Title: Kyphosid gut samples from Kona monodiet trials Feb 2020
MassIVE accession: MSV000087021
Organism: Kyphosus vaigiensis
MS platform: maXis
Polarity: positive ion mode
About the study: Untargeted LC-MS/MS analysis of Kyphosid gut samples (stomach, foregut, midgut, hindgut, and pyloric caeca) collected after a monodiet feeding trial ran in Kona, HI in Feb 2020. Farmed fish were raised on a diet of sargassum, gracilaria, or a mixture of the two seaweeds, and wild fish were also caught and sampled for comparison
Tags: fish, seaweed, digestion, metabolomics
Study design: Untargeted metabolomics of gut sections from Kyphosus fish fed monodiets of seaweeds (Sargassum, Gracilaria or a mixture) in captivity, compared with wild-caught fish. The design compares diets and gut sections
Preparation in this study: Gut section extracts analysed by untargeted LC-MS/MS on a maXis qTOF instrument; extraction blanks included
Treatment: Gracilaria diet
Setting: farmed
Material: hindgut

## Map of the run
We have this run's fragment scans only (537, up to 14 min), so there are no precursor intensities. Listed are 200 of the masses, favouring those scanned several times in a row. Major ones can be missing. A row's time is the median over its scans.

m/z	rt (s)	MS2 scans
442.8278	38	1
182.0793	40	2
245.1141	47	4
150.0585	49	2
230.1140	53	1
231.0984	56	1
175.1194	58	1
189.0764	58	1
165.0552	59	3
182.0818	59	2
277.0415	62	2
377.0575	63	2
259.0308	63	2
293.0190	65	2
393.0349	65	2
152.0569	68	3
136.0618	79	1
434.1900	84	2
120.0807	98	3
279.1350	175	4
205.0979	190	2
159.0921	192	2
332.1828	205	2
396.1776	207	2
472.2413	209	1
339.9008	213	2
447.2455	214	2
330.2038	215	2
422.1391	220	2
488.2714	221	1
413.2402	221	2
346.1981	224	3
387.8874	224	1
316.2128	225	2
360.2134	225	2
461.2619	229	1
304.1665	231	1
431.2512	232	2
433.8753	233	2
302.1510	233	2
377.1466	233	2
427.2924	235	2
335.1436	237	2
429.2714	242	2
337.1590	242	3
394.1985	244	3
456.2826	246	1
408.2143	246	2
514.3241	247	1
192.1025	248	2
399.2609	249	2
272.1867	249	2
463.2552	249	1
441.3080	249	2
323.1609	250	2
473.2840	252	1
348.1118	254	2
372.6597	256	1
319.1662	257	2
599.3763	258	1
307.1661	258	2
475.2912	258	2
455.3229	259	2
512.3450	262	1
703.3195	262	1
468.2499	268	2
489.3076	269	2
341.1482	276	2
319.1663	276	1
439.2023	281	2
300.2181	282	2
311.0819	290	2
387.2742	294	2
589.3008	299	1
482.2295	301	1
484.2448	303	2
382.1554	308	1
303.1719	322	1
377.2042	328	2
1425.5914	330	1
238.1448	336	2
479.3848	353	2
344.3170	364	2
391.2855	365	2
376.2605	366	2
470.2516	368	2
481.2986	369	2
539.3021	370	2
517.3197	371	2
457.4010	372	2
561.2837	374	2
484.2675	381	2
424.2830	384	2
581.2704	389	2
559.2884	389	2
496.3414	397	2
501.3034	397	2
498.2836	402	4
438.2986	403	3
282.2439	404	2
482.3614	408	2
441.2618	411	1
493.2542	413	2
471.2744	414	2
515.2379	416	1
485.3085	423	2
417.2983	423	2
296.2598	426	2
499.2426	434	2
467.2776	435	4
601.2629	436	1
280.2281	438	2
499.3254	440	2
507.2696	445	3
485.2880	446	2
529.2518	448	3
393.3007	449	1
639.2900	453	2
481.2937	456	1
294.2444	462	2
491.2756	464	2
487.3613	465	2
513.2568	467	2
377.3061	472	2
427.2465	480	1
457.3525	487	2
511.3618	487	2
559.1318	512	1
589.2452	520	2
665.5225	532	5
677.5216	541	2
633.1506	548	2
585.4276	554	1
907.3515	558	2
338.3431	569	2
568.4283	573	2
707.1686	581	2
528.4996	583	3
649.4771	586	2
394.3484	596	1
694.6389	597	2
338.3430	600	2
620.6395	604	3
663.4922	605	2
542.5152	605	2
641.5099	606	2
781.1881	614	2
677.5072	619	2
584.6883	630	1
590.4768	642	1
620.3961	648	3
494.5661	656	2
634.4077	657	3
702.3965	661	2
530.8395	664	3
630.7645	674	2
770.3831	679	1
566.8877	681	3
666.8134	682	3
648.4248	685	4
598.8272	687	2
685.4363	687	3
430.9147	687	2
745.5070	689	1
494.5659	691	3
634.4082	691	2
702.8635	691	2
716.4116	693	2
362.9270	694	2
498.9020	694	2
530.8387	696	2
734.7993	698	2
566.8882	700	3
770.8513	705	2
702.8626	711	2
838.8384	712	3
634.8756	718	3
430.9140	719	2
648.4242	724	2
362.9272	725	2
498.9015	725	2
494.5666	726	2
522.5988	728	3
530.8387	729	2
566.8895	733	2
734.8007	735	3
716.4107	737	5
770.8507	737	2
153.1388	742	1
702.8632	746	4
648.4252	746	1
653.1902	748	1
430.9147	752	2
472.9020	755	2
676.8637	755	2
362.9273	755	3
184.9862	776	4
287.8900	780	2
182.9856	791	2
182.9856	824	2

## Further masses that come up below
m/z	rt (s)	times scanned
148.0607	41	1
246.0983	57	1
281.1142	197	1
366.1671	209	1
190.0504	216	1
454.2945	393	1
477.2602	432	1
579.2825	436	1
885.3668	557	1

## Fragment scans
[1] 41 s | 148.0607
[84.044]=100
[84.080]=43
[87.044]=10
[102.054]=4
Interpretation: C5H9NO4, seen as [M+H]+; assigned to glutamic acid, NC(CCC(=O)O)C(=O)O. Likely class: Carboxylic acids and derivatives.
Structure candidates for C5H9NO4 [M+H]+, most likely first: glutamic acid, NC(CCC(=O)O)C(=O)O (0.97); something else (0.03)
Fragment ions: m/z 84.044 C4H6NO+ loss of CH2O2 + H2O; m/z 87.044 C4H7O2+ loss of CH3NO2; m/z 102.054 C4H8NO2+ loss of CH2O2

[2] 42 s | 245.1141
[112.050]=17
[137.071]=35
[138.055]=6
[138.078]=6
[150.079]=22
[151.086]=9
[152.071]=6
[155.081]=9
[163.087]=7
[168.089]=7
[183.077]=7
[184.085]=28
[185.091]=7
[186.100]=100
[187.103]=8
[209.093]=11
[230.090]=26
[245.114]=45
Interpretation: Likely Palythine, COC1=C(NCC(=O)O)CC(O)(CO)CC1=N (C10H16N2O5, [M+H]+). Likely class: Carboxylic acids and derivatives.
Structure candidates for C10H16N2O5 [M+H]+, most likely first: Palythine, COC1=C(NCC(=O)O)CC(O)(CO)CC1=N (0.81); something else (0.19)
Fragment ions: m/z 137.071 C7H9N2O+; m/z 138.055 C7H8NO2+; m/z 150.079 C8H10N2O+•; m/z 151.086 C8H11N2O+ loss of C2H6O4; m/z 152.071 C8H10NO2+ loss of C2H7NO3; m/z 155.081 C7H11N2O2+ loss of C3H6O3; m/z 163.087 C9H11N2O+; m/z 183.077 C8H11N2O3+ loss of C2H6O2; m/z 184.085 C8H12N2O3+•; m/z 209.093 C10H13N2O3+ loss of 2 H2O; m/z 230.090 C9H14N2O5+•; m/z 245.114 precursor

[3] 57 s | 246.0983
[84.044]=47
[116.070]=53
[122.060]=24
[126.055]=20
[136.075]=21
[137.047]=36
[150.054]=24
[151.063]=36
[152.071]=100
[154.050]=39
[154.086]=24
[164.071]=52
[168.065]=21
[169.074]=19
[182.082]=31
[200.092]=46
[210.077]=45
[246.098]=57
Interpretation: Tentatively Mycosporine glycine, COC1=C(NCC(=O)O)CC(O)(CO)CC1=O (C10H15NO6, [M+H]+). Likely class: Carboxylic acids and derivatives.
Structure candidates for C10H15NO6 [M+H]+, most likely first: Mycosporine glycine, COC1=C(NCC(=O)O)CC(O)(CO)CC1=O (0.56); something else (0.44)
Fragment ions: m/z 84.044 C4H6NO+; m/z 116.070 C5H10NO2+; m/z 122.060 C7H8NO+; m/z 126.055 C6H8NO2+; m/z 136.075 C8H10NO+; m/z 137.047 C7H7NO2+•; m/z 150.054 C8H8NO2+; m/z 151.063 C8H9NO2+•; m/z 152.071 C8H10NO2+ loss of C2H6O4; m/z 154.050 C7H8NO3+ loss of C3H8O3; m/z 154.086 C8H12NO2+ loss of C2H4O4; m/z 164.071 C9H10NO2+; m/z 168.065 C8H10NO3+ loss of C2H6O3; m/z 169.074 C8H11NO3+•; m/z 182.082 C9H12NO3+ loss of CH2O2 + H2O; m/z 200.092 C9H14NO4+ loss of CH2O2; m/z 210.077 C10H12NO4+ loss of 2 H2O; m/z 246.098 precursor

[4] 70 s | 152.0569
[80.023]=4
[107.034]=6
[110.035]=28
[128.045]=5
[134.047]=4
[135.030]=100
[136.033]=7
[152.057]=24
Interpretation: Putatively guanine (C5H5N5O, [M+H]+): Nc1nc(=O)c2[nH]cnc2[nH]1 Alternative with the same formula: Isoguanine (Nc1nc(=O)[nH]c2nc[nH]c12). Class: Organoheterocyclic compounds > Imidazopyrimidines.
Fragment ions: m/z 110.035 C4H4N3O+ loss of CH2N2; m/z 134.047 C5H4N5+ loss of H2O; m/z 135.030 C5H3N4O+ loss of NH3; m/z 152.057 precursor

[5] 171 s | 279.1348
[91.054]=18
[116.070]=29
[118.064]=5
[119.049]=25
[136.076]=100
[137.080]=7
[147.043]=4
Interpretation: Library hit: tyrosyl-proline; C14H18N2O4; [M+H]+; NC(Cc1ccc(O)cc1)C(=O)N1CCCC1C(=O)O. A positional isomer or stereoisomer could give the same spectrum. (Organic acids and derivatives > Carboxylic acids and derivatives).
Fragment ions: m/z 91.054 C7H7+ benzyl/tropylium; m/z 116.070 C5H10NO2+ from *N1CCCC1C(=O)O; m/z 119.049 C8H7O+; m/z 136.076 C8H10NO+ tyrosine immonium

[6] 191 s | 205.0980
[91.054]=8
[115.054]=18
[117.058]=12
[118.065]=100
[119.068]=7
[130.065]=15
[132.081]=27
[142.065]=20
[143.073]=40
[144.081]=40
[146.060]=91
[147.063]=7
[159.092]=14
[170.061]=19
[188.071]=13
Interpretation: C11H12N2O2, seen as [M+H]+. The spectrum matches Tryptophan, NC(Cc1c[nH]c2ccccc12)C(=O)O (MSI level 2). A positional isomer or stereoisomer could give the same spectrum. Belongs to Indoles and derivatives.
Fragment ions: m/z 91.054 C7H7+; m/z 115.054 C9H7+ loss of C2H6N2O2; m/z 117.058 C8H7N+•; m/z 118.065 C8H8N+ from *c1c[nH]c2ccccc12; m/z 130.065 C9H8N+ indolylmethyl (quinolinium); m/z 132.081 C9H10N+ from *Cc1c[nH]c2ccccc12; m/z 142.065 C10H8N+ loss of CH5NO2; m/z 143.073 C10H9N+•; m/z 144.081 C10H10N+ loss of CH3NO2; m/z 146.060 C9H8NO+ loss of C2H5NO; m/z 159.092 C10H11N2+ tryptophan immonium; m/z 170.061 C11H8NO+ loss of H2O + NH3; m/z 188.071 C11H10NO2+ loss of NH3

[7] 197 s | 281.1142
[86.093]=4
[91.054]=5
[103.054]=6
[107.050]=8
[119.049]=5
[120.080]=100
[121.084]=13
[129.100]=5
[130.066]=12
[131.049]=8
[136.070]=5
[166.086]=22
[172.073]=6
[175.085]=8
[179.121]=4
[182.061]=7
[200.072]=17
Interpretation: [M+H]+ of C13H16N2O5. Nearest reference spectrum Asp-Phe, NC(CC(=O)O)C(O)=NC(Cc1ccccc1)C(=O)O; the fit is partial, so an isomer is as likely. Belongs to Organic acids and derivatives / Carboxylic acids and derivatives.
Fragment ions: m/z 91.054 C7H7+; m/z 103.054 C8H7+; m/z 120.080 C8H10N+; m/z 130.066 C9H8N+; m/z 131.049 C9H7O+; m/z 166.086 C9H12NO2+

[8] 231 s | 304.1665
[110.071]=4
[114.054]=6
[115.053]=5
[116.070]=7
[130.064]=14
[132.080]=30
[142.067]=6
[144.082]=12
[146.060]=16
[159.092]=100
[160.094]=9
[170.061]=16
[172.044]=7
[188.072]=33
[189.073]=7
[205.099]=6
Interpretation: Tentatively tryptophylvaline, CC(C)C(NC(=O)C(N)Cc1c[nH]c2ccccc12)C(=O)O or a related isomer (C16H21N3O3, [M+H]+). Likely class: Carboxylic acids and derivatives. A better scan would help confirm this.
Fragment ions: m/z 110.071 C5H8N3+; m/z 116.070 C5H10NO2+; m/z 132.080 C9H10N+; m/z 144.082 C10H10N+; m/z 146.060 C9H8NO+; m/z 159.092 C10H11N2+

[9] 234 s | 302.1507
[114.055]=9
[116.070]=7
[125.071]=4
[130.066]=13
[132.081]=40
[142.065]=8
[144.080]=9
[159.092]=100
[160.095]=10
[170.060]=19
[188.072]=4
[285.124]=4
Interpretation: Formula C16H19N3O3, ion [M+H]+. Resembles trp-pro (c1ccc2c(CC(N)C(=O)N3CCCC3C(=O)O)c[nH]c2c1) but not peak for peak; possibly an isomer. (Carboxylic acids and derivatives).
Fragment ions: m/z 132.081 C9H10N+; m/z 144.080 C10H10N+; m/z 159.092 C10H11N2+; m/z 170.060 C11H8NO+; m/z 285.124 C16H17N2O3+ loss of NH3

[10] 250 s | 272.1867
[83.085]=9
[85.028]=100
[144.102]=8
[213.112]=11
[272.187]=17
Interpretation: [M+H]+ of CAR 7:1, C14H25NO4 (rule-based lipid annotation). The chain is known only by its carbons and double bonds.
Fragment ions: m/z 83.085 C6H11+; m/z 85.028 C4H5O2+; m/z 144.102 C7H14NO2+; m/z 213.112 C11H17O4+ loss of C3H9N; m/z 272.187 precursor

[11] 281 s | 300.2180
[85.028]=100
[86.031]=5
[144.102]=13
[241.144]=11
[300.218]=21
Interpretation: Lipid: CAR 9:1 (C16H29NO4, [M+H]+).
Fragment ions: m/z 85.028 C4H5O2+; m/z 144.102 C7H14NO2+; m/z 241.144 C13H21O4+ loss of C3H9N; m/z 300.218 precursor

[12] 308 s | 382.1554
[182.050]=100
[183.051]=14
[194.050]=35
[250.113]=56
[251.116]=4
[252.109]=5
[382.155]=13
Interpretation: Likely CSc1nc(NCC=C(C)C)c2ncn(C3OC(CO)C(O)C3O)c2n1 (C16H23N5O4S, [M+H]+). Likely class: Purine nucleosides.
Structure candidates for C16H23N5O4S [M+H]+, most likely first: CSc1nc(NCC=C(C)C)c2ncn(C3OC(CO)C(O)C3O)c2n1 (0.75); something else (0.25)
Fragment ions: m/z 182.050 C6H8N5S+; m/z 194.050 C7H8N5S+; m/z 252.109 C10H14N5O3+; m/z 382.155 precursor

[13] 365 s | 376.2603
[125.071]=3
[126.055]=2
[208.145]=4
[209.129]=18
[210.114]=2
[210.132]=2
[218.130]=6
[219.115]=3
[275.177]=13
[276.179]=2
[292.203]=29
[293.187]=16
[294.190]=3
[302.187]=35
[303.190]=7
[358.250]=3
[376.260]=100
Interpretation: Likely CC(C)(C)C(=O)Nc1cc(NC(=O)C(C)(C)C)cc(NC(=O)C(C)(C)C)c1 (C21H33N3O3, [M+H]+). Likely class: Benzene and substituted derivatives.
Structure candidates for C21H33N3O3 [M+H]+, most likely first: CC(C)(C)C(=O)Nc1cc(NC(=O)C(C)(C)C)cc(NC(=O)C(C)(C)C)c1 (0.71); something else (0.29)
Fragment ions: m/z 125.071 C6H9N2O+; m/z 126.055 C6H8NO2+; m/z 208.145 C11H18N3O+; m/z 209.129 C11H17N2O2+; m/z 293.187 C16H25N2O3+ loss of C5H9N; m/z 358.250 C21H32N3O2+ loss of H2O; m/z 376.260 precursor

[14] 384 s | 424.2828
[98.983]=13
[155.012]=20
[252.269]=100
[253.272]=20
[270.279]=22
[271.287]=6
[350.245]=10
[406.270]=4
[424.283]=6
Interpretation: Probably LPE O-15:1, C20H42NO6P, as [M+H]+.
Fragment ions: m/z 98.983 H4O4P+; m/z 252.269 C17H34N+; m/z 270.279 C17H36NO+; m/z 350.245 C17H37NO4P+ loss of C3H6O2; m/z 406.270 C20H41NO5P+ loss of H2O; m/z 424.283 precursor

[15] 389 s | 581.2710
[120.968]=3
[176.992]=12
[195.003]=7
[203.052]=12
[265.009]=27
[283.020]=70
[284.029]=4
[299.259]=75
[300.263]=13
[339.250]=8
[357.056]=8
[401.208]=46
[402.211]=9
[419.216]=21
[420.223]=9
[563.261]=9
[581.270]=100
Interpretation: Probably LPI 15:0, C24H47O12P, as [M+Na]+.
Fragment ions: m/z 120.968 C2H2O4P+; m/z 176.992 C3H7NaO5P+; m/z 195.003 C3H9NaO6P+; m/z 203.052 C6H12NaO6+; m/z 265.009 C6H11NaO8P+; m/z 299.259 C18H35O3+; m/z 339.250 C18H36NaO4+; m/z 401.208 C18H35NaO6P+; m/z 419.216 C18H37NaO7P+; m/z 563.261 C24H45NaO11P+ loss of H2O; m/z 581.270 precursor

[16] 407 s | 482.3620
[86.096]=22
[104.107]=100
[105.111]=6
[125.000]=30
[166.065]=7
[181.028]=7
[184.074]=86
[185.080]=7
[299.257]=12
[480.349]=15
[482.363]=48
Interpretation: Lipid LPC O-16:0 (C24H52NO6P, [M+H]+), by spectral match. Compound class: ether lysophosphatidylcholine.
Fragment ions: m/z 86.096 C5H12N+; m/z 104.107 C5H14NO+; m/z 125.000 C2H6O4P+; m/z 184.074 C5H15NO4P+; m/z 482.363 precursor

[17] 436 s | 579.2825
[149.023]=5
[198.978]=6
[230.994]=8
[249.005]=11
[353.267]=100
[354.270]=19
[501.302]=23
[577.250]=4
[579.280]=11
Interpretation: Probably SQMG 16:0, C25H48O11S, as [M+Na]+.
Fragment ions: m/z 149.023 C8H5O3+; m/z 501.302 C24H46NaO9+ loss of CH2O2S; m/z 579.280 precursor

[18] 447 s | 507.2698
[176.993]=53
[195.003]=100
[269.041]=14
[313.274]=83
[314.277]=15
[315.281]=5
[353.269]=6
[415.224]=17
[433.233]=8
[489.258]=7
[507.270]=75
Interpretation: Lipid LPG 16:0 (C22H45O9P, [M+Na]+); chains and positions are not fixed.
Fragment ions: m/z 176.993 C3H7NaO5P+; m/z 195.003 C3H9NaO6P+; m/z 313.274 C19H37O3+; m/z 353.269 C21H37O4+; m/z 489.258 C22H43NaO8P+ loss of H2O; m/z 507.270 precursor

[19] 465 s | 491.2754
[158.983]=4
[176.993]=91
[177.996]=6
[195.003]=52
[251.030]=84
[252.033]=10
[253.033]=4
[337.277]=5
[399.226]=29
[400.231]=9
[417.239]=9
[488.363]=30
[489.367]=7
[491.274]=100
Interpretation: A weak lead: LPG O-16:1, C22H45O8P, [M+Na]+.
Fragment ions: m/z 176.993 C3H7NaO5P+; m/z 195.003 C3H9NaO6P+; m/z 399.226 C19H37NaO5P+ loss of C3H8O3; m/z 491.274 precursor

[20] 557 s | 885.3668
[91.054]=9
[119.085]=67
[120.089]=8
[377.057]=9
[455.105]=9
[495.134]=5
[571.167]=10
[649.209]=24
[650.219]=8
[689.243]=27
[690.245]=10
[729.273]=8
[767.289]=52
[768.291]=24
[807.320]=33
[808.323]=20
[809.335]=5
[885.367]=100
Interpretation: Tentatively CC(C)(c1ccccc1)c1ccc(OP2(=O)OCC3(CO2)COP(=O)(Oc2ccc(C(C)(C)c4ccccc4)cc2C(C)(C)c2ccccc2)OC3)c(C(C)(C)c2ccccc2)c1 (C53H58O8P2, [M+H]+).
Structure candidates for C53H58O8P2 [M+H]+, most likely first: CC(C)(c1ccccc1)c1ccc(OP2(=O)OCC3(CO2)COP(=O)(Oc2ccc(C(C)(C)c4ccccc4)cc2C(C)(C)c2ccccc2)OC3)c(C(C)(C)c2ccccc2)c1 (0.55); something else (0.45)
Fragment ions: m/z 91.054 C7H7+; m/z 119.085 C9H11+; m/z 649.209 C35H39O8P2+; m/z 729.273 C41H47O8P2+; m/z 807.320 C47H53O8P2+ loss of C6H6; m/z 809.335 C47H55O8P2+ loss of C6H4; m/z 885.367 precursor

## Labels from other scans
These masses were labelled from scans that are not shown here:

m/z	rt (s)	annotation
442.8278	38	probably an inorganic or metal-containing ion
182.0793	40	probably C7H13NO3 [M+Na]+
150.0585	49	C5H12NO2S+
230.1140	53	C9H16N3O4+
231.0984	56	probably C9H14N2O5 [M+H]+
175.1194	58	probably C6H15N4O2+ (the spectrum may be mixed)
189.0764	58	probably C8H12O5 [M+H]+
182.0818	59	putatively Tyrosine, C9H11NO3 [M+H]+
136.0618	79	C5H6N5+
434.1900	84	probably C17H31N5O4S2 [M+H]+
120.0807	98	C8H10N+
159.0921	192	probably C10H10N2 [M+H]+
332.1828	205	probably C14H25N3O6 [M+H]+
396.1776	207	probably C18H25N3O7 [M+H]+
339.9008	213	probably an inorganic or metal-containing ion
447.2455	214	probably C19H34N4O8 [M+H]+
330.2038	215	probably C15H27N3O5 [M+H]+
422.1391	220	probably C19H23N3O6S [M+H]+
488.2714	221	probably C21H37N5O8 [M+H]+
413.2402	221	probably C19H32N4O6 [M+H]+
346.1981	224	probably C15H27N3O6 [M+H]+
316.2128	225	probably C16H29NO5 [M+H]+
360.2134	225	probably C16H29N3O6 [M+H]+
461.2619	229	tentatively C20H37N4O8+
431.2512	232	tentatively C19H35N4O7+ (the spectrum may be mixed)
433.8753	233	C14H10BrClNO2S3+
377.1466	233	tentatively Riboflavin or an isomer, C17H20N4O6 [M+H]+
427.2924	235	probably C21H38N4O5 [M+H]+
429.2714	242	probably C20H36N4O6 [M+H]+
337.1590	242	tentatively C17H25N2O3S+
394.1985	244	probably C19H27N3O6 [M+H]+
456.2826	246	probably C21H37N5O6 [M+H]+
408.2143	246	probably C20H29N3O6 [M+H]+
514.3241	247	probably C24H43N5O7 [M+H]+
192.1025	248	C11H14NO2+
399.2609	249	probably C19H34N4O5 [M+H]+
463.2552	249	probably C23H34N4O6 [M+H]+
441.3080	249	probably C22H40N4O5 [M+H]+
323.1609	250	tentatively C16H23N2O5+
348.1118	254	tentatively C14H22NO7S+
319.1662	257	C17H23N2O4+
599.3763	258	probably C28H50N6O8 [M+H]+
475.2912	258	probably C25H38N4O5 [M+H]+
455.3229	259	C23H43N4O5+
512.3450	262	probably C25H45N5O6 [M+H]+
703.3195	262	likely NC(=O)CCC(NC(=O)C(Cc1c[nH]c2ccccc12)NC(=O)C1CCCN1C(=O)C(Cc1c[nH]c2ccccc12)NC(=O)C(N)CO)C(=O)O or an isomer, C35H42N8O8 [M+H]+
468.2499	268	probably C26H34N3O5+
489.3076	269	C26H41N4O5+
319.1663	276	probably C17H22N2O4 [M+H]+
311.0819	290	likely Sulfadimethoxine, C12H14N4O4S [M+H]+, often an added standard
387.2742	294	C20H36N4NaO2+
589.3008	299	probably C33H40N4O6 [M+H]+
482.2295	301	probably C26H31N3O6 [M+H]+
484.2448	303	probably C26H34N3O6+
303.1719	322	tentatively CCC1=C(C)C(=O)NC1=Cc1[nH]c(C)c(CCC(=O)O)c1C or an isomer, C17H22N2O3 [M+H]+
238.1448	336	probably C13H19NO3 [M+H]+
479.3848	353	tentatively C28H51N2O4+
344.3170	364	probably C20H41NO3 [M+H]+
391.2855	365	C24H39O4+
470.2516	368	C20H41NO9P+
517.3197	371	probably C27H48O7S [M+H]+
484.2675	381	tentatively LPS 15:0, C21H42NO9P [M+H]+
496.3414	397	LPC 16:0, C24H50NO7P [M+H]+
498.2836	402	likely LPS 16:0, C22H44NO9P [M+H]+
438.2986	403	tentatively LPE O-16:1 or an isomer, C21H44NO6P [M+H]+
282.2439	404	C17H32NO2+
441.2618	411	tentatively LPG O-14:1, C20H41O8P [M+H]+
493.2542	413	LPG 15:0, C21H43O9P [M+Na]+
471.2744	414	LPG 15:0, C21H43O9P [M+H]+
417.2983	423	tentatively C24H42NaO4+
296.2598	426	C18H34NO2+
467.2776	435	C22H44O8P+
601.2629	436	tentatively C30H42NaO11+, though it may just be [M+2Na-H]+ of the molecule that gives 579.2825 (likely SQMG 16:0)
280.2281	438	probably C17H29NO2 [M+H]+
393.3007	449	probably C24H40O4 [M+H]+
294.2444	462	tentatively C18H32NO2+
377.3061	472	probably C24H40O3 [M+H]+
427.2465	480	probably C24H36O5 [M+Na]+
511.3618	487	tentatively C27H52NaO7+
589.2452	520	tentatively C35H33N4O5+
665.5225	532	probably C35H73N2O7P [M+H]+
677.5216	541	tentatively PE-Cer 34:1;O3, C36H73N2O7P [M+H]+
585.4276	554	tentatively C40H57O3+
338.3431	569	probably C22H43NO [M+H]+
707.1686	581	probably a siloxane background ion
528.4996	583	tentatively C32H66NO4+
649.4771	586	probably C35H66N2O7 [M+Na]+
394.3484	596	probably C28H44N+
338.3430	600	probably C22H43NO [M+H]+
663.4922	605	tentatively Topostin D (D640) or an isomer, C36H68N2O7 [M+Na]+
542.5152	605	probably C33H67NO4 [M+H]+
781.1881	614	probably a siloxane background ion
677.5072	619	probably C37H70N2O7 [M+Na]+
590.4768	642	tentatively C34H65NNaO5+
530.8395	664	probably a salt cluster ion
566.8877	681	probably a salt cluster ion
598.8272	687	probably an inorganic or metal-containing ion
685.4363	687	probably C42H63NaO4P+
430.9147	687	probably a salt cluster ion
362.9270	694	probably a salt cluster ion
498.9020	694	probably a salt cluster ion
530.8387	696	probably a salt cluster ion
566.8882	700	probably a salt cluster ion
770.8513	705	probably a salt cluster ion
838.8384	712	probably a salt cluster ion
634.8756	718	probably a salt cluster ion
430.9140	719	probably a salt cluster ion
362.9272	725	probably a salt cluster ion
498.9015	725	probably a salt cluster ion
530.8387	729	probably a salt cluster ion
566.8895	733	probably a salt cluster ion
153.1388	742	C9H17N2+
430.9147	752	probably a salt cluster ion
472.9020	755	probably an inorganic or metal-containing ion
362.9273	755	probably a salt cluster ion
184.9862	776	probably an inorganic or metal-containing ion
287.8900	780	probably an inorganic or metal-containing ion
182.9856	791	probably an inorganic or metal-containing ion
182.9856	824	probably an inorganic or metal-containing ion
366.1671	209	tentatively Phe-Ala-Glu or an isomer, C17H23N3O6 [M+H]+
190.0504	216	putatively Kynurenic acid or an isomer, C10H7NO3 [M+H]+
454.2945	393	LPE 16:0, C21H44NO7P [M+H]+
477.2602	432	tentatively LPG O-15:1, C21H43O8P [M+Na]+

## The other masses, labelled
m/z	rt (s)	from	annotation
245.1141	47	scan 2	likely Palythine, C10H16N2O5 [M+H]+
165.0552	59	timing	probably [M+H-NH3]+ of the molecule that gives 182.0818 (putatively Tyrosine)
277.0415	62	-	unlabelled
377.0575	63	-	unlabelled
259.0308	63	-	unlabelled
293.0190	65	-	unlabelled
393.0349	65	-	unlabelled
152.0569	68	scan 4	putatively guanine or an isomer, C5H5N5O [M+H]+
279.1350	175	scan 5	putatively tyrosyl-proline, C14H18N2O4 [M+H]+
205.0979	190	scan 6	putatively Tryptophan, C11H12N2O2 [M+H]+
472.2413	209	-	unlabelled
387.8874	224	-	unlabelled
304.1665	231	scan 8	tentatively tryptophylvaline or an isomer, C16H21N3O3 [M+H]+
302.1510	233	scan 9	tentatively trp-pro or an isomer, C16H19N3O3 [M+H]+
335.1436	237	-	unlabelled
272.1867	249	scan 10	CAR 7:1, C14H25NO4 [M+H]+
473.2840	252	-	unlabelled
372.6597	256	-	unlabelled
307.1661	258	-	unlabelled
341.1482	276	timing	probably [M+Na]+ of the molecule that gives 319.1663 (C17H22N2O4)
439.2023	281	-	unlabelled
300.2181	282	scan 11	CAR 9:1, C16H29NO4 [M+H]+
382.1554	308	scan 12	likely CSc1nc(NCC=C(C)C)c2ncn(C3OC(CO)C(O)C3O)c2n1, C16H23N5O4S [M+H]+
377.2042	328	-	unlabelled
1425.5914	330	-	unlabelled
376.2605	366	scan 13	likely CC(C)(C)C(=O)Nc1cc(NC(=O)C(C)(C)C)cc(NC(=O)C(C)(C)C)c1, C21H33N3O3 [M+H]+, usually a lab contaminant
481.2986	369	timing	probably [M+H-2H2O]+ of the molecule that gives 517.3197 (C27H48O7S)
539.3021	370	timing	probably [M+Na]+ of the molecule that gives 517.3197 (C27H48O7S)
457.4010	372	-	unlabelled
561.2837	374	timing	probably [M+2Na-H]+ of the molecule that gives 517.3197 (C27H48O7S)
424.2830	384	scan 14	likely LPE O-15:1, C20H42NO6P [M+H]+
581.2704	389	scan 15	likely LPI 15:0, C24H47O12P [M+Na]+
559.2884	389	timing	probably [M+H]+ of the molecule that gives 581.2704 (likely LPI 15:0)
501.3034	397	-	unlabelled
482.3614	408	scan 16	putatively LPC O-16:0, C24H52NO6P [M+H]+
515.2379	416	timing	probably [M+2Na-H]+ of the molecule that gives 471.2744 (LPG 15:0)
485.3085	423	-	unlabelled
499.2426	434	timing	probably [M+2Na-H]+ of the molecule that gives 477.2602 (tentatively LPG O-15:1)
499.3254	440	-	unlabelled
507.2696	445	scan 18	LPG 16:0, C22H45O9P [M+Na]+
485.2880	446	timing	probably [M+H]+ of the molecule that gives 507.2696 (LPG 16:0)
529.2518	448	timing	probably [M+2Na-H]+ of the molecule that gives 507.2696 (LPG 16:0)
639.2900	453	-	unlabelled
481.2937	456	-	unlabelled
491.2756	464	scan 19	tentatively LPG O-16:1, C22H45O8P [M+Na]+
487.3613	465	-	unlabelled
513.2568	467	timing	probably [M+2Na-H]+ of the molecule that gives 491.2756 (tentatively LPG O-16:1)
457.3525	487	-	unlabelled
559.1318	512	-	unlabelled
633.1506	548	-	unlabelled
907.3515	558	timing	probably [M+Na]+ of the molecule that gives 885.3668 (C53H58O8P2), usually a lab contaminant
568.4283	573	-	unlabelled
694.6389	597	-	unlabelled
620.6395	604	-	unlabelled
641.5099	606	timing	probably [M+H]+ of the molecule that gives 663.4922 (tentatively Topostin D (D640) or an isomer)
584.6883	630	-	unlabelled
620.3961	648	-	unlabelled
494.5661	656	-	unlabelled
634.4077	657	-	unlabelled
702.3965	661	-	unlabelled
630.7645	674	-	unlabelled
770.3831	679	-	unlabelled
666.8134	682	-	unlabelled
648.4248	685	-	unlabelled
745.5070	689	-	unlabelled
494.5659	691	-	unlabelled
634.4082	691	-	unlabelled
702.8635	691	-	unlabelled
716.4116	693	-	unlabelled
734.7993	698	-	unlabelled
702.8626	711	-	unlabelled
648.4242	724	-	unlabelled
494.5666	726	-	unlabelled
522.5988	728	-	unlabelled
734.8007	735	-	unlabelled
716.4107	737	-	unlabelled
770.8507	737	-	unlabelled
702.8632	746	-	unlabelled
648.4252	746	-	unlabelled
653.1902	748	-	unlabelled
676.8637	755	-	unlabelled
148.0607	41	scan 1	glutamic acid, C5H9NO4 [M+H]+
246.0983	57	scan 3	tentatively Mycosporine glycine, C10H15NO6 [M+H]+
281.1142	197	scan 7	tentatively Asp-Phe or an isomer, C13H16N2O5 [M+H]+
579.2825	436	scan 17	likely SQMG 16:0, C25H48O11S [M+Na]+
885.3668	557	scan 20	tentatively CC(C)(c1ccccc1)c1ccc(OP2(=O)OCC3(CO2)COP(=O)(Oc2ccc(C(C)(C)c4ccccc4)cc2C(C)(C)c2ccccc2)OC3)c(C(C)(C)c2ccccc2)c1, C53H58O8P2 [M+H]+, usually a lab contaminant

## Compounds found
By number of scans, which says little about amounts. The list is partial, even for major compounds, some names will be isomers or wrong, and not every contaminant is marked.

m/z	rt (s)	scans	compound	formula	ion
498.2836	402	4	likely LPS 16:0	C22H44NO9P	[M+H]+
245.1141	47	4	likely Palythine	C10H16N2O5	[M+H]+
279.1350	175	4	putatively tyrosyl-proline	C14H18N2O4	[M+H]+
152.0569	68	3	putatively guanine or an isomer	C5H5N5O	[M+H]+
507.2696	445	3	LPG 16:0	C22H45O9P	[M+Na]+
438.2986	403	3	tentatively LPE O-16:1 or an isomer	C21H44NO6P	[M+H]+
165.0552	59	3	putatively Tyrosine	C9H11NO3	probably [M+H-NH3]+
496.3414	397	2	LPC 16:0	C24H50NO7P	[M+H]+
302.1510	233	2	tentatively trp-pro or an isomer	C16H19N3O3	[M+H]+
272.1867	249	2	CAR 7:1	C14H25NO4	[M+H]+
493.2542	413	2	LPG 15:0	C21H43O9P	[M+Na]+
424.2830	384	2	likely LPE O-15:1	C20H42NO6P	[M+H]+
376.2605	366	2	likely CC(C)(C)C(=O)Nc1cc(NC(=O)C(C)(C)C)cc(NC(=O)C(C)(C)C)c1, usually a lab contaminant	C21H33N3O3	[M+H]+
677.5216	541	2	tentatively PE-Cer 34:1;O3	C36H73N2O7P	[M+H]+
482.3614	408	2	putatively LPC O-16:0	C24H52NO6P	[M+H]+
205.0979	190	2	putatively Tryptophan	C11H12N2O2	[M+H]+
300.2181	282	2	CAR 9:1	C16H29NO4	[M+H]+
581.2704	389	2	likely LPI 15:0	C24H47O12P	[M+Na]+
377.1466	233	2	tentatively Riboflavin or an isomer	C17H20N4O6	[M+H]+
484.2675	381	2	tentatively LPS 15:0	C21H42NO9P	[M+H]+
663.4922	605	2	tentatively Topostin D (D640) or an isomer	C36H68N2O7	[M+Na]+
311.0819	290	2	likely Sulfadimethoxine, often an added standard	C12H14N4O4S	[M+H]+
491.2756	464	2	tentatively LPG O-16:1	C22H45O8P	[M+Na]+
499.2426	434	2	tentatively LPG O-15:1	C21H43O8P	probably [M+2Na-H]+
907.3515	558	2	tentatively CC(C)(c1ccccc1)c1ccc(OP2(=O)OCC3(CO2)COP(=O)(Oc2ccc(C(C)(C)c4ccccc4)cc2C(C)(C)c2ccccc2)OC3)c(C(C)(C)c2ccccc2)c1, usually a lab contaminant	C53H58O8P2	probably [M+Na]+
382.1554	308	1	likely CSc1nc(NCC=C(C)C)c2ncn(C3OC(CO)C(O)C3O)c2n1	C16H23N5O4S	[M+H]+
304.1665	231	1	tentatively tryptophylvaline or an isomer	C16H21N3O3	[M+H]+
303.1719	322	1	tentatively CCC1=C(C)C(=O)NC1=Cc1[nH]c(C)c(CCC(=O)O)c1C or an isomer	C17H22N2O3	[M+H]+
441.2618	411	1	tentatively LPG O-14:1	C20H41O8P	[M+H]+
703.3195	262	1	likely NC(=O)CCC(NC(=O)C(Cc1c[nH]c2ccccc12)NC(=O)C1CCCN1C(=O)C(Cc1c[nH]c2ccccc12)NC(=O)C(N)CO)C(=O)O or an isomer	C35H42N8O8	[M+H]+
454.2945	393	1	LPE 16:0	C21H44NO7P	[M+H]+
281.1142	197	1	tentatively Asp-Phe or an isomer	C13H16N2O5	[M+H]+
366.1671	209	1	tentatively Phe-Ala-Glu or an isomer	C17H23N3O6	[M+H]+
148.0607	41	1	glutamic acid	C5H9NO4	[M+H]+
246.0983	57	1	tentatively Mycosporine glycine	C10H15NO6	[M+H]+
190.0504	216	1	putatively Kynurenic acid or an isomer	C10H7NO3	[M+H]+
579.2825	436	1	likely SQMG 16:0	C25H48O11S	[M+Na]+